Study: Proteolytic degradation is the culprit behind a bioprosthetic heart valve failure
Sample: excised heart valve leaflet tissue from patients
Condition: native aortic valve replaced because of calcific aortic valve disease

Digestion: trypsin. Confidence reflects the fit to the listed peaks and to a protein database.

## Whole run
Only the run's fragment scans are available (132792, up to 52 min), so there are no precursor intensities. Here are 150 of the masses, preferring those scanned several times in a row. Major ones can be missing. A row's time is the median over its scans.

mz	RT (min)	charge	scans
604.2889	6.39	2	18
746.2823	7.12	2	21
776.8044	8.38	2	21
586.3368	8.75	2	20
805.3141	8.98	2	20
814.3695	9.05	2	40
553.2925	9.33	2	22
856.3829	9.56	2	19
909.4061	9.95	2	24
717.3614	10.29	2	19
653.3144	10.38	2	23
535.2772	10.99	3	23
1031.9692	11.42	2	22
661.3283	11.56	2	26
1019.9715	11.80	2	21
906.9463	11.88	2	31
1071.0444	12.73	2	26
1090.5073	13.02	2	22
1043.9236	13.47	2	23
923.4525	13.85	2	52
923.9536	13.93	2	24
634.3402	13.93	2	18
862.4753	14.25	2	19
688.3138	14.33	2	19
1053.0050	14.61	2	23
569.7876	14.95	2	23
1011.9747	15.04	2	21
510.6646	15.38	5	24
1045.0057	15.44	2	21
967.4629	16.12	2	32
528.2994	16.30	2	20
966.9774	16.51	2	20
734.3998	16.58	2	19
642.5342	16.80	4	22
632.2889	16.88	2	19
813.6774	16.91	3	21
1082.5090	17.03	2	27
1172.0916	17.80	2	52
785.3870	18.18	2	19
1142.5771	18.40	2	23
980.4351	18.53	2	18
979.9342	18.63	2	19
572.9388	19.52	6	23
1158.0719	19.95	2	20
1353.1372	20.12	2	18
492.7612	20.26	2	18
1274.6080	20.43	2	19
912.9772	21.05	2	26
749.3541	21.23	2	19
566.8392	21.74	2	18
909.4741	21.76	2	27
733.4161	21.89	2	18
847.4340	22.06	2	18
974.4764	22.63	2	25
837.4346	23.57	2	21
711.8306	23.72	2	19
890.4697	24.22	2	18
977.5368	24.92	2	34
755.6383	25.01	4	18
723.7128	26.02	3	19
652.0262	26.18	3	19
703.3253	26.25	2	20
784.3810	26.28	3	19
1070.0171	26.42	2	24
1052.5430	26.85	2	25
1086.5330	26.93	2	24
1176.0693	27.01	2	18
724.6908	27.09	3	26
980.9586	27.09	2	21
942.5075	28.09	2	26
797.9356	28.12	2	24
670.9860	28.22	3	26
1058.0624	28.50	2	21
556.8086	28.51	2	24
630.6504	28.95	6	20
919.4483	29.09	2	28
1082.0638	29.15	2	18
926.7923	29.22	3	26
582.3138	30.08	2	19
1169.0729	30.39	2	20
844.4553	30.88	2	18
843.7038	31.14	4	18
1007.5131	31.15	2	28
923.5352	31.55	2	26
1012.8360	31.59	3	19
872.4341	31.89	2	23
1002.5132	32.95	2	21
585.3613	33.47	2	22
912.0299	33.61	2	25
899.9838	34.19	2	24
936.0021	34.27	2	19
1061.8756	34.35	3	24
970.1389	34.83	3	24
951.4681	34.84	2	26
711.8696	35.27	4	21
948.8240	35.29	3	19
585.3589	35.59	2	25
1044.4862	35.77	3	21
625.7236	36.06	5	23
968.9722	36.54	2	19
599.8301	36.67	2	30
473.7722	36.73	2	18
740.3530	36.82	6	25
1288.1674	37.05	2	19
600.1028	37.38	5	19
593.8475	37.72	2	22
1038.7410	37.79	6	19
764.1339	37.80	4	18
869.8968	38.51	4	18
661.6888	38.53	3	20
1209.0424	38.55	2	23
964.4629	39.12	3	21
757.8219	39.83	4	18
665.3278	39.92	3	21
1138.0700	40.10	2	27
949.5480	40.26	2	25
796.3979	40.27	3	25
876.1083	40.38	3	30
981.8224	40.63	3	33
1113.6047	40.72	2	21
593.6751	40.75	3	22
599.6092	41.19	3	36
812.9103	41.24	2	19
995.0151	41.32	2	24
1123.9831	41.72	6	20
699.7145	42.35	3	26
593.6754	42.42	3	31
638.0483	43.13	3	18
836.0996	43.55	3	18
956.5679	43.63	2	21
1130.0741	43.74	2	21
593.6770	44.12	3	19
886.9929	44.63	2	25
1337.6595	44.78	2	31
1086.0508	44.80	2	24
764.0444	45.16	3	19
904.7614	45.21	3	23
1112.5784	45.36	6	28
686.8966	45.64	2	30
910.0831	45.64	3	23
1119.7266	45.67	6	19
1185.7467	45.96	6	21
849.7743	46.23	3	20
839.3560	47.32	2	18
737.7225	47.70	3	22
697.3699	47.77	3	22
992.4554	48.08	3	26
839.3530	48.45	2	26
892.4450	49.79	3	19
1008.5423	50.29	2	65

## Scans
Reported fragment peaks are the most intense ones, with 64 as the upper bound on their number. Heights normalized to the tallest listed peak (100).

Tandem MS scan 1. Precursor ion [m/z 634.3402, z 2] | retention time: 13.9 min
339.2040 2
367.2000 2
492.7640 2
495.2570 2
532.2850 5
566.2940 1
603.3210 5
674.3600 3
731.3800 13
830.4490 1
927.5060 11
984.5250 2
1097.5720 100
Peak labels:
532.2850 → y6
603.3210 → y7
674.3600 → y8
731.3800 → y9
830.4490 → y10
927.5060 → y11
984.5250 → y12
492.7640 → y12++
1097.5720 → y13
367.2000 → P(ox)GPV internal
495.2570 → P(ox)GPVGA internal
Match: GIP(ox)GPVGAAGATGAR (confidence 0.90)

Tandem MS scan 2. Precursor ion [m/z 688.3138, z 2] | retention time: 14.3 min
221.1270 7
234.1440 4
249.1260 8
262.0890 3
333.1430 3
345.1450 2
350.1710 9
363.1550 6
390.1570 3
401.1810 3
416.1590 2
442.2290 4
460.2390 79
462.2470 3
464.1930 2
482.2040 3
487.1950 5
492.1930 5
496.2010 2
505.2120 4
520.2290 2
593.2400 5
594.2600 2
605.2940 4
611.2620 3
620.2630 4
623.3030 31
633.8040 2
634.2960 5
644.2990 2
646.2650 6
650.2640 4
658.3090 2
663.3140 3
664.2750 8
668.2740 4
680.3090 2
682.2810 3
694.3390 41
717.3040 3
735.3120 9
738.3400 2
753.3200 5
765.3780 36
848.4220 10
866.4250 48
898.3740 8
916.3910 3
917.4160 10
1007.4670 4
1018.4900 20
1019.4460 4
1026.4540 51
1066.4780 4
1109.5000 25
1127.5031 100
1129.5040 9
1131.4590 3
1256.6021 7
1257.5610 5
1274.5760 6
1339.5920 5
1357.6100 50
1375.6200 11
Peak labels:
234.1440 → y2
460.2390 → y4
623.3030 → y5
694.3390 → y6
765.3780 → y7
866.4250 → y8
1026.4540 → y9
1127.5031 → y10
1274.5760 → y11
249.1260 → b2
350.1710 → b3
682.2810 → b6
753.3200 → b7
916.3910 → b8
442.2290 → y4-H2O
605.2940 → y5-H2O
848.4220 → y8-H2O
505.2120 → y9-NH3++
1109.5000 → y10-H2O
492.1930 → b4-H2O
593.2400 → b5-H2O
664.2750 → b6-H2O
735.3120 → b7-H2O
898.3740 → b8-H2O
221.1270 → a2
1375.6200 → prec
Match: TFTC(cam)TAAYPESK (confidence 0.99)

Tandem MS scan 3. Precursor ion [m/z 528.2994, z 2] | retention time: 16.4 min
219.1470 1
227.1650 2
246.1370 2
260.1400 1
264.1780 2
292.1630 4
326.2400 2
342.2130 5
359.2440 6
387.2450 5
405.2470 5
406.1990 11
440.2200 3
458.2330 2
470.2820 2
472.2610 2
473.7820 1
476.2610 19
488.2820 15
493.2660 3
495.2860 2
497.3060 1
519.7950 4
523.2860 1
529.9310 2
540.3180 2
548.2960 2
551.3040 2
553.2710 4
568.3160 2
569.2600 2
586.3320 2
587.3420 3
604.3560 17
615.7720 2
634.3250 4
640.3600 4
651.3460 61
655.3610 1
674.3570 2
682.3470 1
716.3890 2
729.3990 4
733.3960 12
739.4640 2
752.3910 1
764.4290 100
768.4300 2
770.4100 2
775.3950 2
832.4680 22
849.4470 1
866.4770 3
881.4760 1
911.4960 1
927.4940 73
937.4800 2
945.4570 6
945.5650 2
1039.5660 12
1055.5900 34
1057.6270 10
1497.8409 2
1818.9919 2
Peak labels:
359.2440 → y3
488.2820 → y4
651.3460 → y5
764.4290 → y6
927.4940 → y7
292.1630 → b2
405.2470 → b3
568.3160 → b4
881.4760 → b7
342.2130 → y3-NH3
634.3250 → y5-NH3
540.3180 → a4
1055.5900 → prec
406.1990 → LYE internal
440.2200 → YLY internal
569.2600 → YLYE internal
Match: KYLYEIAR (confidence 0.99)

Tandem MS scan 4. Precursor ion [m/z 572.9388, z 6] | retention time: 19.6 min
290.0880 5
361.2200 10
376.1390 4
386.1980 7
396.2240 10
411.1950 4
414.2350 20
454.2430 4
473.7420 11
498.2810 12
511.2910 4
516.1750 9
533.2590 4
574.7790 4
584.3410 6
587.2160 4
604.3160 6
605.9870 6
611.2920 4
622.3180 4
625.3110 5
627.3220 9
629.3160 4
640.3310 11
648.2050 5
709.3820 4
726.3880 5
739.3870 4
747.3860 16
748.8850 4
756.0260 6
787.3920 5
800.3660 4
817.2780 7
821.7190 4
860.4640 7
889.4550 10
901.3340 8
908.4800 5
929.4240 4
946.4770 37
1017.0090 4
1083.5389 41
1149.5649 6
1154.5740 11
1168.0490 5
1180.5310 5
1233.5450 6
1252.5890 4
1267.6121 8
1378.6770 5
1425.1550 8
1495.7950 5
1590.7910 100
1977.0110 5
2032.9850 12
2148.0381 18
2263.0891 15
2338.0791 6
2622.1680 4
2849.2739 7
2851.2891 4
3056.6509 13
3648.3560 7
Peak labels:
361.2200 → y3
498.2810 → y4
627.3220 → y5
726.3880 → y6
889.4550 → y7
946.4770 → y8
473.7420 → y8++
1083.5389 → y9
1154.5740 → y10
747.3860 → y13++
908.4800 → y16++
605.9870 → y16+++
1017.0090 → y18++
2148.0381 → y19
821.7190 → y22+++
2849.2739 → y25
584.3410 → b6
1378.6770 → y12-H2O
787.3920 → y14-NH3++
414.2350 → GDKL internal
516.1750 → PEC(cam)E internal
587.2160 → PEC(cam)EA internal
Match: AVGDKLPEC(cam)EADDGC(cam)PKPPEIAHGYVEHSVR (confidence 0.99)

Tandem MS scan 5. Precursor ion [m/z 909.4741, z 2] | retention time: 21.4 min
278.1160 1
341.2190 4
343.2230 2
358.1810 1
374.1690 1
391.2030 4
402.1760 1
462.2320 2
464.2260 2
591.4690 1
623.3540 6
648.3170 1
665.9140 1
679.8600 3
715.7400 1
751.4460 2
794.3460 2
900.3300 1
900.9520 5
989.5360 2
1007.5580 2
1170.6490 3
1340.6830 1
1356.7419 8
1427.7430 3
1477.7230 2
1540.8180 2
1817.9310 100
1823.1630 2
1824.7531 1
Peak labels:
341.2190 → y3
623.3540 → y6
751.4460 → y7
1007.5580 → y9
1170.6490 → y10
1427.7430 → y12
1540.8180 → y13
278.1160 → b2
391.2030 → b3
462.2320 → b4
648.3170 → b5
1477.7230 → b12
374.1690 → b3-NH3
794.3460 → b6-NH3
900.9520 → prec-NH3++
1817.9310 → prec
Match: NYLAWYQQKPGQPPK (confidence 0.99)

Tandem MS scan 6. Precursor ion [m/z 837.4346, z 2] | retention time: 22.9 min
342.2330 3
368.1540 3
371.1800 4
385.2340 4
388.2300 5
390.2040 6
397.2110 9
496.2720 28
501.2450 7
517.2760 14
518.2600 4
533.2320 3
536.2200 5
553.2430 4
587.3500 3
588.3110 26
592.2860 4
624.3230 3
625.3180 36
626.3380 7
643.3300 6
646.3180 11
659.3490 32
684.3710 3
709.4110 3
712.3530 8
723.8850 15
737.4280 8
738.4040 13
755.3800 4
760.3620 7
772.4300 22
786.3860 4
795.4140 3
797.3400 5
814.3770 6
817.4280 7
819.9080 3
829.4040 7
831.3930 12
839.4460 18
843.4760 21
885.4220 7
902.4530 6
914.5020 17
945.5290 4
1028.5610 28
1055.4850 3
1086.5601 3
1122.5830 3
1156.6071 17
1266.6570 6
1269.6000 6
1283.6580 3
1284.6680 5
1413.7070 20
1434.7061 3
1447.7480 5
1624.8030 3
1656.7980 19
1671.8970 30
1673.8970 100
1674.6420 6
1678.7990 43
Peak labels:
388.2300 → y3
517.2760 → y4
588.3110 → y5
659.3490 → y6
772.4300 → y7
843.4760 → y8
914.5020 → y9
1028.5610 → y10
1156.6071 → y11
1284.6680 → y12
1413.7070 → y13
390.2040 → b3
518.2600 → b4
646.3180 → b5
760.3620 → b6
831.3930 → b7
1086.5601 → b10
1266.6570 → y12-H2O
755.3800 → y14-NH3++
814.3770 → b7-NH3
885.4220 → b8-NH3
1269.6000 → b12-NH3
Match: FLEQQNAALAAEVNR (confidence 0.99)

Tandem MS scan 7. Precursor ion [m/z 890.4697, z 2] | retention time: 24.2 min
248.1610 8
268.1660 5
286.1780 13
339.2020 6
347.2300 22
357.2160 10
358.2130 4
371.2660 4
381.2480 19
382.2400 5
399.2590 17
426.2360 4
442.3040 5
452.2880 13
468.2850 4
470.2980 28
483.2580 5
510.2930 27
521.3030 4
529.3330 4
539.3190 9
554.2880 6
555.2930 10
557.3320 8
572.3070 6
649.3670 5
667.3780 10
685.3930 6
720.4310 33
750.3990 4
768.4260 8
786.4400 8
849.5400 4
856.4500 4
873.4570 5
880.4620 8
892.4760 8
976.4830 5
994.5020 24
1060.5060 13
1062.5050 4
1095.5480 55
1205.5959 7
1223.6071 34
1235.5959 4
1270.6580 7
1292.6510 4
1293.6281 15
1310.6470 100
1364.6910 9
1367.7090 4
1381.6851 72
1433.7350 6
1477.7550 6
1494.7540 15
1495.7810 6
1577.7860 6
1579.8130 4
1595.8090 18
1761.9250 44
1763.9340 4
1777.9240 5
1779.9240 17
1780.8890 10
Peak labels:
248.1610 → y2
347.2300 → y3
510.2930 → y4
720.4310 → y6
880.4620 → y7
994.5020 → y8
1095.5480 → y9
1223.6071 → y10
1310.6470 → y11
1381.6851 → y12
1494.7540 → y13
1595.8090 → y14
286.1780 → b3
399.2590 → b4
470.2980 → b5
557.3320 → b6
685.3930 → b7
786.4400 → b8
1060.5060 → b10
1270.6580 → b12
1433.7350 → b13
976.4830 → y8-H2O
1205.5959 → y10-H2O
1292.6510 → y11-H2O
1293.6281 → y11-NH3
1477.7550 → y13-NH3
1577.7860 → y14-H2O
268.1660 → b3-H2O
381.2480 → b4-H2O
452.2880 → b5-H2O
539.3190 → b6-H2O
667.3780 → b7-H2O
768.4260 → b8-H2O
371.2660 → a4
442.3040 → a5
529.3330 → a6
1779.9240 → prec
Match: AITIASQTNC(cam)PLYVTK (confidence 0.99)

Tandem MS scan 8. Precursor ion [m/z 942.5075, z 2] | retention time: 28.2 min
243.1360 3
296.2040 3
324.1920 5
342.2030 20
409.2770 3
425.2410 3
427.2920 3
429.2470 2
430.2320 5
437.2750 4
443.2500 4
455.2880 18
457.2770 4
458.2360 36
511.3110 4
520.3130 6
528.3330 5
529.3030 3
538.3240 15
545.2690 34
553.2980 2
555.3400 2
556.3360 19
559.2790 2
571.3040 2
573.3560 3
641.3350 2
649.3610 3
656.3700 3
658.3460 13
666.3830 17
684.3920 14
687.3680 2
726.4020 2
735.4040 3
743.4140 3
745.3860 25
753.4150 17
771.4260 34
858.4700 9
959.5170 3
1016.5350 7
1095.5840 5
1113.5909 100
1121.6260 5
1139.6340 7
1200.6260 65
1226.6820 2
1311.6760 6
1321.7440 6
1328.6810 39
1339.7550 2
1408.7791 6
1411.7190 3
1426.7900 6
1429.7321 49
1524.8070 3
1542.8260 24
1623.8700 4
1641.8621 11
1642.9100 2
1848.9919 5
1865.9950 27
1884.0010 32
Peak labels:
458.2360 → y4
545.2690 → y5
745.3860 → y7
858.4700 → y8
959.5170 → y9
1016.5350 → y10
1113.5909 → y11
1200.6260 → y12
1328.6810 → y13
1429.7321 → y14
1542.8260 → y15
243.1360 → b2
342.2030 → b3
455.2880 → b4
556.3360 → b5
684.3920 → b6
771.4260 → b7
1139.6340 → b11
1339.7550 → b13
1426.7900 → b14
1095.5840 → y11-H2O
1411.7190 → y14-H2O
1524.8070 → y15-H2O
1623.8700 → y16-H2O
324.1920 → b3-H2O
437.2750 → b4-H2O
538.3240 → b5-H2O
666.3830 → b6-H2O
753.4150 → b7-H2O
1121.6260 → b11-H2O
1321.7440 → b13-H2O
1408.7791 → b14-H2O
427.2920 → a4
1884.0010 → prec
430.2320 → LTQS internal
Match: EIVLTQSPGTLSLSPGER (confidence 0.99)

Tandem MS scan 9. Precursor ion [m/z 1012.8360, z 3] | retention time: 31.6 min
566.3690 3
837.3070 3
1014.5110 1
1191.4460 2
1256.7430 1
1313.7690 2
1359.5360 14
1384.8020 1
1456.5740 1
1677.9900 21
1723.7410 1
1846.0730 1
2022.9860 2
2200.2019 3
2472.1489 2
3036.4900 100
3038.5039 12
Peak labels:
566.3690 → y5
1256.7430 → y11
1313.7690 → y12
1384.8020 → y13
1677.9900 → y16
1846.0730 → y18
2200.2019 → y21
837.3070 → b6
1191.4460 → b9
1359.5360 → b11
1456.5740 → b12
1723.7410 → b15
3036.4900 → prec
Match: KC(cam)C(cam)VEC(cam)PPC(cam)PAPPVAGPSVFLFPPKPK (confidence 0.90)

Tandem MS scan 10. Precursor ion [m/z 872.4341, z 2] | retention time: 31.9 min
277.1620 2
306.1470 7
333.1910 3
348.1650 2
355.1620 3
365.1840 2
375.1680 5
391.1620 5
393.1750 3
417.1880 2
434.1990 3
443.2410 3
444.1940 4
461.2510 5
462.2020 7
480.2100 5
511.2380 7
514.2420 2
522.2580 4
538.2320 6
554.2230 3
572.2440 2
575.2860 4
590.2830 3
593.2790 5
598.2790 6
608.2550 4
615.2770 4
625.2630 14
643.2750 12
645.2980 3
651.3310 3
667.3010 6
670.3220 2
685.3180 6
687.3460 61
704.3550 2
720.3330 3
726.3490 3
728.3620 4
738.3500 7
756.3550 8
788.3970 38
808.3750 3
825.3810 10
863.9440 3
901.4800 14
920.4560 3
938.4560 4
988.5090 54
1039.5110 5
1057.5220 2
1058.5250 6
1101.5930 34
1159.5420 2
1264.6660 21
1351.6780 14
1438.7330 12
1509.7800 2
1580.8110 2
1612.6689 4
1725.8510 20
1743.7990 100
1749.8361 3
Peak labels:
333.1910 → y2
461.2510 → y3
590.2830 → y4
687.3460 → y5
788.3970 → y6
901.4800 → y7
988.5090 → y8
1101.5930 → y9
1264.6660 → y10
1351.6780 → y11
1438.7330 → y12
1509.7800 → y13
1580.8110 → y14
306.1470 → b3
393.1750 → b4
480.2100 → b5
643.2750 → b6
756.3550 → b7
1057.5220 → b10
443.2410 → y3-H2O
670.3220 → y5-NH3
375.1680 → b4-H2O
462.2020 → b5-H2O
625.2630 → b6-H2O
738.3500 → b7-H2O
825.3810 → b8-H2O
938.4560 → b9-H2O
1039.5110 → b10-H2O
365.1840 → a4
615.2770 → a6
728.3620 → a7
355.1620 → PEQ internal
Match: YAASSYLSLTPEQWK (confidence 0.99)

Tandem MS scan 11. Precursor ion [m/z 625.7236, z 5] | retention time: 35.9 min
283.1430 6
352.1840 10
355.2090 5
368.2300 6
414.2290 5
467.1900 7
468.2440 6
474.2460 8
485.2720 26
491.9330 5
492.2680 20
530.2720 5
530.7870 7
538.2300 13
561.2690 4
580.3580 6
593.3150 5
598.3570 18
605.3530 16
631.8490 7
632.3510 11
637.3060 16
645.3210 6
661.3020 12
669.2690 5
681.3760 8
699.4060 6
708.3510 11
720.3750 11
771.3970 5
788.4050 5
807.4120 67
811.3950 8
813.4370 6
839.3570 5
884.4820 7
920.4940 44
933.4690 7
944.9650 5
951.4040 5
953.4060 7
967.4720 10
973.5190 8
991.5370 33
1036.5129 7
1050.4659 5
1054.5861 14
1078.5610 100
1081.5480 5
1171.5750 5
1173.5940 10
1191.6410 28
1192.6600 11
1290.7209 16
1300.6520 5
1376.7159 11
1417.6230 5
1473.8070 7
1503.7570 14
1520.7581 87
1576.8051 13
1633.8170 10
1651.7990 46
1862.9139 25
Peak labels:
355.2090 → y3
492.2680 → y4
605.3530 → y5
720.3750 → y6
807.4120 → y7
920.4940 → y8
991.5370 → y9
1078.5610 → y10
631.8490 → y12++
1376.7159 → y13
1473.8070 → y14
491.9330 → y14+++
771.3970 → y22+++
414.2290 → b4
485.2720 → b5
598.3570 → b6
699.4060 → b7
813.4370 → b8
884.4820 → b9
1054.5861 → b11
1191.6410 → b12
1290.7209 → b13
1520.7581 → b15
1651.7990 → b16
1862.9139 → b18
967.4720 → b19++
645.3210 → b19+++
352.1840 → y6-NH3++
973.5190 → y9-H2O
530.7870 → y10-H2O++
468.2440 → b5-NH3
1503.7570 → b15-NH3
1633.8170 → b16-H2O
467.1900 → HVDD internal
632.3510 → y12++ isotope
Match: KVADALTNAVAHVDDMPNALSALSDLHAHK (confidence 0.99)

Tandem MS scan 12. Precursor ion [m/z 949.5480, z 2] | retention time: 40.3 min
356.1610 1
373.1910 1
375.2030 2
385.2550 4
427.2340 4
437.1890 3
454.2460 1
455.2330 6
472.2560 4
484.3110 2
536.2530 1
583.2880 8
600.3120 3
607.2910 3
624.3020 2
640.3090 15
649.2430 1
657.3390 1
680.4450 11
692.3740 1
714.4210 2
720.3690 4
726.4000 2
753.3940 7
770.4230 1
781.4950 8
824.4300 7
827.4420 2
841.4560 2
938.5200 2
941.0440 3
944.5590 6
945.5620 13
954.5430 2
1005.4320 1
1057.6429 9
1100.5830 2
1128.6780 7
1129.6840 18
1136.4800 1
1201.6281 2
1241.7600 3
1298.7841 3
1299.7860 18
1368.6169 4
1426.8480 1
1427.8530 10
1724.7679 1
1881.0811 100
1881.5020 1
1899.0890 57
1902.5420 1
Peak labels:
385.2550 → y3
680.4450 → y6
781.4950 → y7
944.5590 → y8
1057.6429 → y9
1128.6780 → y10
1241.7600 → y11
1298.7841 → y12
1426.8480 → y13
373.1910 → b3
472.2560 → b4
600.3120 → b5
657.3390 → b6
770.4230 → b7
841.4560 → b8
954.5430 → b9
356.1610 → b3-NH3
454.2460 → b4-H2O
455.2330 → b4-NH3
583.2880 → b5-NH3
640.3090 → b6-NH3
753.3940 → b7-NH3
824.4300 → b8-NH3
1100.5830 → b10-NH3
1201.6281 → b11-NH3
941.0440 → prec-NH3++
375.2030 → FVQ internal
Match: QPFVQGLALYTPVVLPR (confidence 0.99)

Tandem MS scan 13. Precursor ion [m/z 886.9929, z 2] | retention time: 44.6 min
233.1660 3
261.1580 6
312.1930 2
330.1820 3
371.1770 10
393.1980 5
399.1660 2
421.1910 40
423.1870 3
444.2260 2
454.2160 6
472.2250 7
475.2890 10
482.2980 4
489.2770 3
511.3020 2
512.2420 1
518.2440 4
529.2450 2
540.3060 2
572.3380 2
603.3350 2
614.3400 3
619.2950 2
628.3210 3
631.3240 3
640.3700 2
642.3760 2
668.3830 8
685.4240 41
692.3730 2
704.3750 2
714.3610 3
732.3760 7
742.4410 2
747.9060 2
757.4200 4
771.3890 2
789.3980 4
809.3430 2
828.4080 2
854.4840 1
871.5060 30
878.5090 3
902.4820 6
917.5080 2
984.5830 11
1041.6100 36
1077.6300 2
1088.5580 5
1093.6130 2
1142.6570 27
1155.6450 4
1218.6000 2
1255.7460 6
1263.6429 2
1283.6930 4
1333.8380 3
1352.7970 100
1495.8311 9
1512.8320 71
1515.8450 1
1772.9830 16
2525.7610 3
Peak labels:
475.2890 → y4
685.4240 → y6
871.5060 → y7
984.5830 → y8
1041.6100 → y9
1142.6570 → y10
1255.7460 → y11
1352.7970 → y12
1512.8320 → y13
261.1580 → b2
421.1910 → b3
518.2440 → b4
631.3240 → b5
732.3760 → b6
789.3980 → b7
902.4820 → b8
1088.5580 → b9
854.4840 → y7-NH3
668.3830 → y12-NH3++
747.9060 → y13-H2O++
714.3610 → b6-H2O
771.3890 → b7-H2O
233.1660 → a2
393.1980 → a3
603.3350 → a5
1772.9830 → prec
312.1930 → PLT internal
371.1770 → IC(cam)P internal
472.2250 → C(cam)PLT internal
482.2980 → PLTGL internal
Match: FIC(cam)PLTGLWPINTLK (confidence 0.99)

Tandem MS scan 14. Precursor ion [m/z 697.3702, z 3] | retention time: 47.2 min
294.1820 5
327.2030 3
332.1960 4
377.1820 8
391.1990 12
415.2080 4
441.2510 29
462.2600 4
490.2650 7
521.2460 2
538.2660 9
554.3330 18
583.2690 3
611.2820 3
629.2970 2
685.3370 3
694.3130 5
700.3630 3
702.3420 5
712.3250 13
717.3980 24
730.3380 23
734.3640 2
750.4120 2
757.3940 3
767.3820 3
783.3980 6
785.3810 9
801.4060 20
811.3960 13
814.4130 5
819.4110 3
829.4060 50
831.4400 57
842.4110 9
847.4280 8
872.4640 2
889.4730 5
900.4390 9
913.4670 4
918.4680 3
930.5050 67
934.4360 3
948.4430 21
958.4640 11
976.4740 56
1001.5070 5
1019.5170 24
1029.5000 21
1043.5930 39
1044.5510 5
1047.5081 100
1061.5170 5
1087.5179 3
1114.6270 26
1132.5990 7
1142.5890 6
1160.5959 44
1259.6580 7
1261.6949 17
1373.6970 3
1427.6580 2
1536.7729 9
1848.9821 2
Peak labels:
294.1820 → y2
441.2510 → y3
554.3330 → y4
717.3980 → y5
831.4400 → y6
930.5050 → y7
1043.5930 → y8
1114.6270 → y9
1261.6949 → y10
629.2970 → b5
730.3380 → b6
829.4060 → b7
415.2080 → b7++
976.4740 → b8
1047.5081 → b9
1160.5959 → b10
1259.6580 → b11
1373.6970 → b12
1536.7729 → b13
700.3630 → y5-NH3
814.4130 → y6-NH3
611.2820 → b5-H2O
712.3250 → b6-H2O
811.3960 → b7-H2O
958.4640 → b8-H2O
1029.5000 → b9-H2O
1142.5890 → b10-H2O
702.3420 → a6
801.4060 → a7
1019.5170 → a9
1132.5990 → a10
327.2030 → LVN internal
332.1960 → FAL internal
377.1820 → VNY internal
391.1990 → NYI internal
490.2650 → LVNY internal
538.2660 → NYIF internal
Match: ELDRDTVFALVNYIFFK (confidence 0.99)

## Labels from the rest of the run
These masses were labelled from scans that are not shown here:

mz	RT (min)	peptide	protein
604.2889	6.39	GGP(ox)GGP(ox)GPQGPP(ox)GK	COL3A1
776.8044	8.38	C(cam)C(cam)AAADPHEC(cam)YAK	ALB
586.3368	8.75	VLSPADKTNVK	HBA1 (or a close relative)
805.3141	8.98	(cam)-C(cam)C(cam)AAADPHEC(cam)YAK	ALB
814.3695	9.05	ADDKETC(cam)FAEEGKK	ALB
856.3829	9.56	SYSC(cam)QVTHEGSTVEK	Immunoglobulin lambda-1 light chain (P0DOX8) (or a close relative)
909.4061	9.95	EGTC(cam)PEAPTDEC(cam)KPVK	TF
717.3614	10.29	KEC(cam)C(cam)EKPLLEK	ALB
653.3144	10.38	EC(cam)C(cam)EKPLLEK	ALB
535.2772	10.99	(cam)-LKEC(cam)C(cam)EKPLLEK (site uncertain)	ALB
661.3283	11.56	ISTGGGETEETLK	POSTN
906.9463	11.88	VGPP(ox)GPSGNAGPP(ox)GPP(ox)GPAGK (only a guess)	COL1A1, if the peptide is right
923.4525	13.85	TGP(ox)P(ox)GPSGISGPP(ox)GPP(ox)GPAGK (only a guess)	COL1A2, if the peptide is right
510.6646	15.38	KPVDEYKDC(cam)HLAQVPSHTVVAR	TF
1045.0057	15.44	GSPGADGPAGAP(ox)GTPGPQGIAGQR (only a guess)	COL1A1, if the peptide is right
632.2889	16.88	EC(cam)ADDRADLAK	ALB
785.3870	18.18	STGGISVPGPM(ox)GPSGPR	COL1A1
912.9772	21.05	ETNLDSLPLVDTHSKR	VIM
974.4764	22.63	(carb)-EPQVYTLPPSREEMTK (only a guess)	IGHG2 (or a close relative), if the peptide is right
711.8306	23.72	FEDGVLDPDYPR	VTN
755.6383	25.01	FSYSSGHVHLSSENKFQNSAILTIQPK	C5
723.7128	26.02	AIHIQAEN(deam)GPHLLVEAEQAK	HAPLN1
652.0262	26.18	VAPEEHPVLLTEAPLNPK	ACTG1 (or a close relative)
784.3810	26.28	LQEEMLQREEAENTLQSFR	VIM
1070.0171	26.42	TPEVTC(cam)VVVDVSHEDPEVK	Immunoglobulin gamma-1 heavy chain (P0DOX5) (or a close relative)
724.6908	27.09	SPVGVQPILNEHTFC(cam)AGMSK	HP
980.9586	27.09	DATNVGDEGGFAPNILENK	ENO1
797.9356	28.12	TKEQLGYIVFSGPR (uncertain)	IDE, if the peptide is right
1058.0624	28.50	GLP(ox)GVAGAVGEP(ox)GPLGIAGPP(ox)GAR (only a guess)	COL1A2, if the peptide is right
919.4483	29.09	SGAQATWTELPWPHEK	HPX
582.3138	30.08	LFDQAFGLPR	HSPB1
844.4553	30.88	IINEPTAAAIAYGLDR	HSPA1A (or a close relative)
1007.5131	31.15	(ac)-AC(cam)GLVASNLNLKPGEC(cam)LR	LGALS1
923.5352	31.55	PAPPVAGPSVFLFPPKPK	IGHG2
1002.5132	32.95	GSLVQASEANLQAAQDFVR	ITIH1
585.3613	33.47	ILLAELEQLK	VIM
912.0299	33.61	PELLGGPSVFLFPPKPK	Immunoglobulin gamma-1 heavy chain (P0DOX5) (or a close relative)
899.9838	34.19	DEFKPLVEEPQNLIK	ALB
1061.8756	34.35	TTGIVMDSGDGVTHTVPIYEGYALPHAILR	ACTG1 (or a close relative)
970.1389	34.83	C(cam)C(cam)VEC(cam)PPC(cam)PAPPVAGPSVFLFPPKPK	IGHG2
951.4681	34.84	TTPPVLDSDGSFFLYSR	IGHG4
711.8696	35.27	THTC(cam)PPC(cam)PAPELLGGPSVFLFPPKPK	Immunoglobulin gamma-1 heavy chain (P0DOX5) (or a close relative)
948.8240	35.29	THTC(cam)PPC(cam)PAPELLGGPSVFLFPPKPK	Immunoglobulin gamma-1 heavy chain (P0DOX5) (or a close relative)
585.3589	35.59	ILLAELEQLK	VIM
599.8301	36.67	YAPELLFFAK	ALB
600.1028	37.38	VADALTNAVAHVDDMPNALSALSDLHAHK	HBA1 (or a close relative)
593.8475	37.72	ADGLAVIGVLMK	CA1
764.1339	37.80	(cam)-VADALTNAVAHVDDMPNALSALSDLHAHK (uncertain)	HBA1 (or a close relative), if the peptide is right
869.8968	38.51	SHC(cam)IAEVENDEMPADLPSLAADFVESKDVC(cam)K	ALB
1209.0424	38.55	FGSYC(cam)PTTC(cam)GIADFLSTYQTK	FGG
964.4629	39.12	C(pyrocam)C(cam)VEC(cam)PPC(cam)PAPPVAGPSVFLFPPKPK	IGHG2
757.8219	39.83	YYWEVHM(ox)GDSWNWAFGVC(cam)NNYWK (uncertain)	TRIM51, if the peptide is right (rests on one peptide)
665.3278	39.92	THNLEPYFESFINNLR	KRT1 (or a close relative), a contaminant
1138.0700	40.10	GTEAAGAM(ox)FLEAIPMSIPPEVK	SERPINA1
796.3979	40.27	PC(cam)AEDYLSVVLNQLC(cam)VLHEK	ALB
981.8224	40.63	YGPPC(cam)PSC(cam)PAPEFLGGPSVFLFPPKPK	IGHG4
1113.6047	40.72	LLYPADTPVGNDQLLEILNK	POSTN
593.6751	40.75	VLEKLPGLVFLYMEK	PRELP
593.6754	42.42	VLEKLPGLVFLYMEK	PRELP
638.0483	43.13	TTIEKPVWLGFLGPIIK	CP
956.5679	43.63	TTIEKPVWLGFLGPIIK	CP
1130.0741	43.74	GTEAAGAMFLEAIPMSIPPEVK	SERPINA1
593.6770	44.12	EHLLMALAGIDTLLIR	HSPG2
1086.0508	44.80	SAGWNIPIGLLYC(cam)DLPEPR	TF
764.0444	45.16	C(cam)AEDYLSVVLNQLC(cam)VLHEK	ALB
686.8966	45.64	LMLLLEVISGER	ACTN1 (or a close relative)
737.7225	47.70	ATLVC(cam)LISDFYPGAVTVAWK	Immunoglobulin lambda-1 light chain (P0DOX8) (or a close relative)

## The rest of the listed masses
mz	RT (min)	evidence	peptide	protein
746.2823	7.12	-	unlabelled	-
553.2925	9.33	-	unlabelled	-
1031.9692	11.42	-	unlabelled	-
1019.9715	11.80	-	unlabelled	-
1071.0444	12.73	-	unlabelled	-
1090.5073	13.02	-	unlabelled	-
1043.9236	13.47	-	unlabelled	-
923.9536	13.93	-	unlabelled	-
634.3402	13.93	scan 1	GIP(ox)GPVGAAGATGAR	COL1A2
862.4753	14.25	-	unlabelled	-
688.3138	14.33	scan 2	TFTC(cam)TAAYPESK	IGHA1
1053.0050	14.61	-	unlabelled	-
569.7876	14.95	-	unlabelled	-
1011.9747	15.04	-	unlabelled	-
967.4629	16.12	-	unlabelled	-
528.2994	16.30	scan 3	KYLYEIAR	ALB
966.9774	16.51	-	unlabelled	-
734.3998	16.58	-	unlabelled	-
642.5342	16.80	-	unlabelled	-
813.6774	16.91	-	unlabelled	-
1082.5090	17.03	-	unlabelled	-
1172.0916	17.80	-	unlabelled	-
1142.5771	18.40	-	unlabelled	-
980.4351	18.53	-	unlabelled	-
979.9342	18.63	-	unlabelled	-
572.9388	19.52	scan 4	AVGDKLPEC(cam)EADDGC(cam)PKPPEIAHGYVEHSVR	HP
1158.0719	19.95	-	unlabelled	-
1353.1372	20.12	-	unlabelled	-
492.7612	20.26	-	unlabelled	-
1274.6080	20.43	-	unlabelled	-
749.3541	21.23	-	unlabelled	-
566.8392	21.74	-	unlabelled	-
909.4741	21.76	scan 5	NYLAWYQQKPGQPPK	IGKV4-1
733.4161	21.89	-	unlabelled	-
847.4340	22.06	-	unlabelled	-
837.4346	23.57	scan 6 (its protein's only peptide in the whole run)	FLEQQNAALAAEVNR	DES (rests on one peptide)
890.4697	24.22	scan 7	AITIASQTNC(cam)PLYVTK	DPYSL3
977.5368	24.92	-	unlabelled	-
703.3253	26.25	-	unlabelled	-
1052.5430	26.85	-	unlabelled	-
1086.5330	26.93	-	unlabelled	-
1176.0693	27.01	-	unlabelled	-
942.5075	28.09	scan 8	EIVLTQSPGTLSLSPGER	IGKV3-20
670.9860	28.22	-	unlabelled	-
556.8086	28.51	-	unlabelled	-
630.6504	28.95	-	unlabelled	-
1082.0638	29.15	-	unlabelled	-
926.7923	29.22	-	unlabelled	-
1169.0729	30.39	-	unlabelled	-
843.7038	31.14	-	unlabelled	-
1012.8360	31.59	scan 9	KC(cam)C(cam)VEC(cam)PPC(cam)PAPPVAGPSVFLFPPKPK	IGHG2
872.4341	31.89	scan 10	YAASSYLSLTPEQWK	Immunoglobulin lambda-1 light chain (P0DOX8) (or a close relative)
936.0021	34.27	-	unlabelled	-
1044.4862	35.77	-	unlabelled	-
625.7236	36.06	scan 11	KVADALTNAVAHVDDMPNALSALSDLHAHK	HBA1 (or a close relative)
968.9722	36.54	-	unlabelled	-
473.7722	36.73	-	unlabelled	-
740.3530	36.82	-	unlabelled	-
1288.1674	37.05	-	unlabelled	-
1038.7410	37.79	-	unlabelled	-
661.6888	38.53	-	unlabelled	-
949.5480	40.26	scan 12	QPFVQGLALYTPVVLPR	AGT
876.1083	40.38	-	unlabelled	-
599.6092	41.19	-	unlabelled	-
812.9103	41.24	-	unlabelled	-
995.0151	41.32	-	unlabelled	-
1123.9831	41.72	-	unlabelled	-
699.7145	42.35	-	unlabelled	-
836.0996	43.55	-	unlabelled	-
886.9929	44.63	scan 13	FIC(cam)PLTGLWPINTLK	APOH
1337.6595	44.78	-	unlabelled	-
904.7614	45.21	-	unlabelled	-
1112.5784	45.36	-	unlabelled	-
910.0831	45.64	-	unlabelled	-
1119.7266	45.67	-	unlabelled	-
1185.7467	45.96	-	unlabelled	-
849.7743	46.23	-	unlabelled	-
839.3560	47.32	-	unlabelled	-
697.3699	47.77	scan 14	ELDRDTVFALVNYIFFK	SERPINA1
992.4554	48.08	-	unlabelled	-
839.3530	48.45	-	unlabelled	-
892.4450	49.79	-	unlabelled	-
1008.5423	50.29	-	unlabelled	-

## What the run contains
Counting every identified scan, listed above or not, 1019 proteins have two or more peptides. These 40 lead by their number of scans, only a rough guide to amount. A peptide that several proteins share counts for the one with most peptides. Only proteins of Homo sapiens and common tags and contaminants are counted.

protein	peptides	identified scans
Albumin (ALB, P02768)	300	5804
Serotransferrin (TF, P02787)	107	1475
Vimentin (VIM, P08670)	106	1331
Complement C3 (C3, P01024)	183	1080
Immunoglobulin gamma-1 heavy chain (P0DOX5)	67	916
Hemoglobin subunit beta (HBB, P68871)	65	699
Immunoglobulin kappa light chain (P0DOX7)	41	676
Alpha-1-antitrypsin (SERPINA1, P01009)	65	674
Apolipoprotein A-I (APOA1, P02647)	58	604
Immunoglobulin heavy constant gamma 2 (IGHG2, P01859)	37	599
Neuroblast differentiation-associated protein AHNAK (AHNAK, Q09666)	217	583
Hemopexin (HPX, P02790)	47	543
Hemoglobin subunit alpha (HBA1, P69905)	46	539
Actin, cytoplasmic 2 (ACTG1, P63261)	44	505
Complement C4-B (C4B, P0C0L5)	95	504
Periostin (POSTN, Q15063)	71	434
Haptoglobin (HP, P00738)	39	401
Alpha-2-macroglobulin (A2M, P01023)	76	337
Ceruloplasmin (CP, P00450)	59	333
Alpha-actinin-1 (ACTN1, P12814)	69	331
Prolargin (PRELP, P51888)	33	330
Fibronectin (FN1, P02751)	79	310
Plectin (PLEC, Q15149)	143	307
Complement factor H (CFH, P08603)	73	300
Inter-alpha-trypsin inhibitor heavy chain H1 (ITIH1, P19827)	36	294
Fibrinogen beta chain (FGB, P02675)	49	282
Biglycan (BGN, P21810)	36	280
Immunoglobulin lambda-1 light chain (P0DOX8) (or a close relative)	27	272
Apolipoprotein B-100 (APOB, P04114)	114	268
Basement membrane-specific heparan sulfate proteoglycan core protein (HSPG2, P98160)	94	252
Gelsolin (GSN, P06396)	40	246
Immunoglobulin heavy constant alpha 1 (IGHA1, P01876)	27	244
Collagen alpha-1(I) chain (COL1A1, P02452)	47	243
Fibrinogen gamma chain (FGG, P02679)	35	242
Plasminogen (PLG, P00747)	49	236
Complement C5 (C5, P01031)	64	233
Inter-alpha-trypsin inhibitor heavy chain H4 (ITIH4, Q14624)	50	225
Versican core protein (VCAN, P13611)	37	218
Antithrombin-III (SERPINC1, P01008)	39	208
Beta-2-glycoprotein 1 (APOH, P02749)	27	206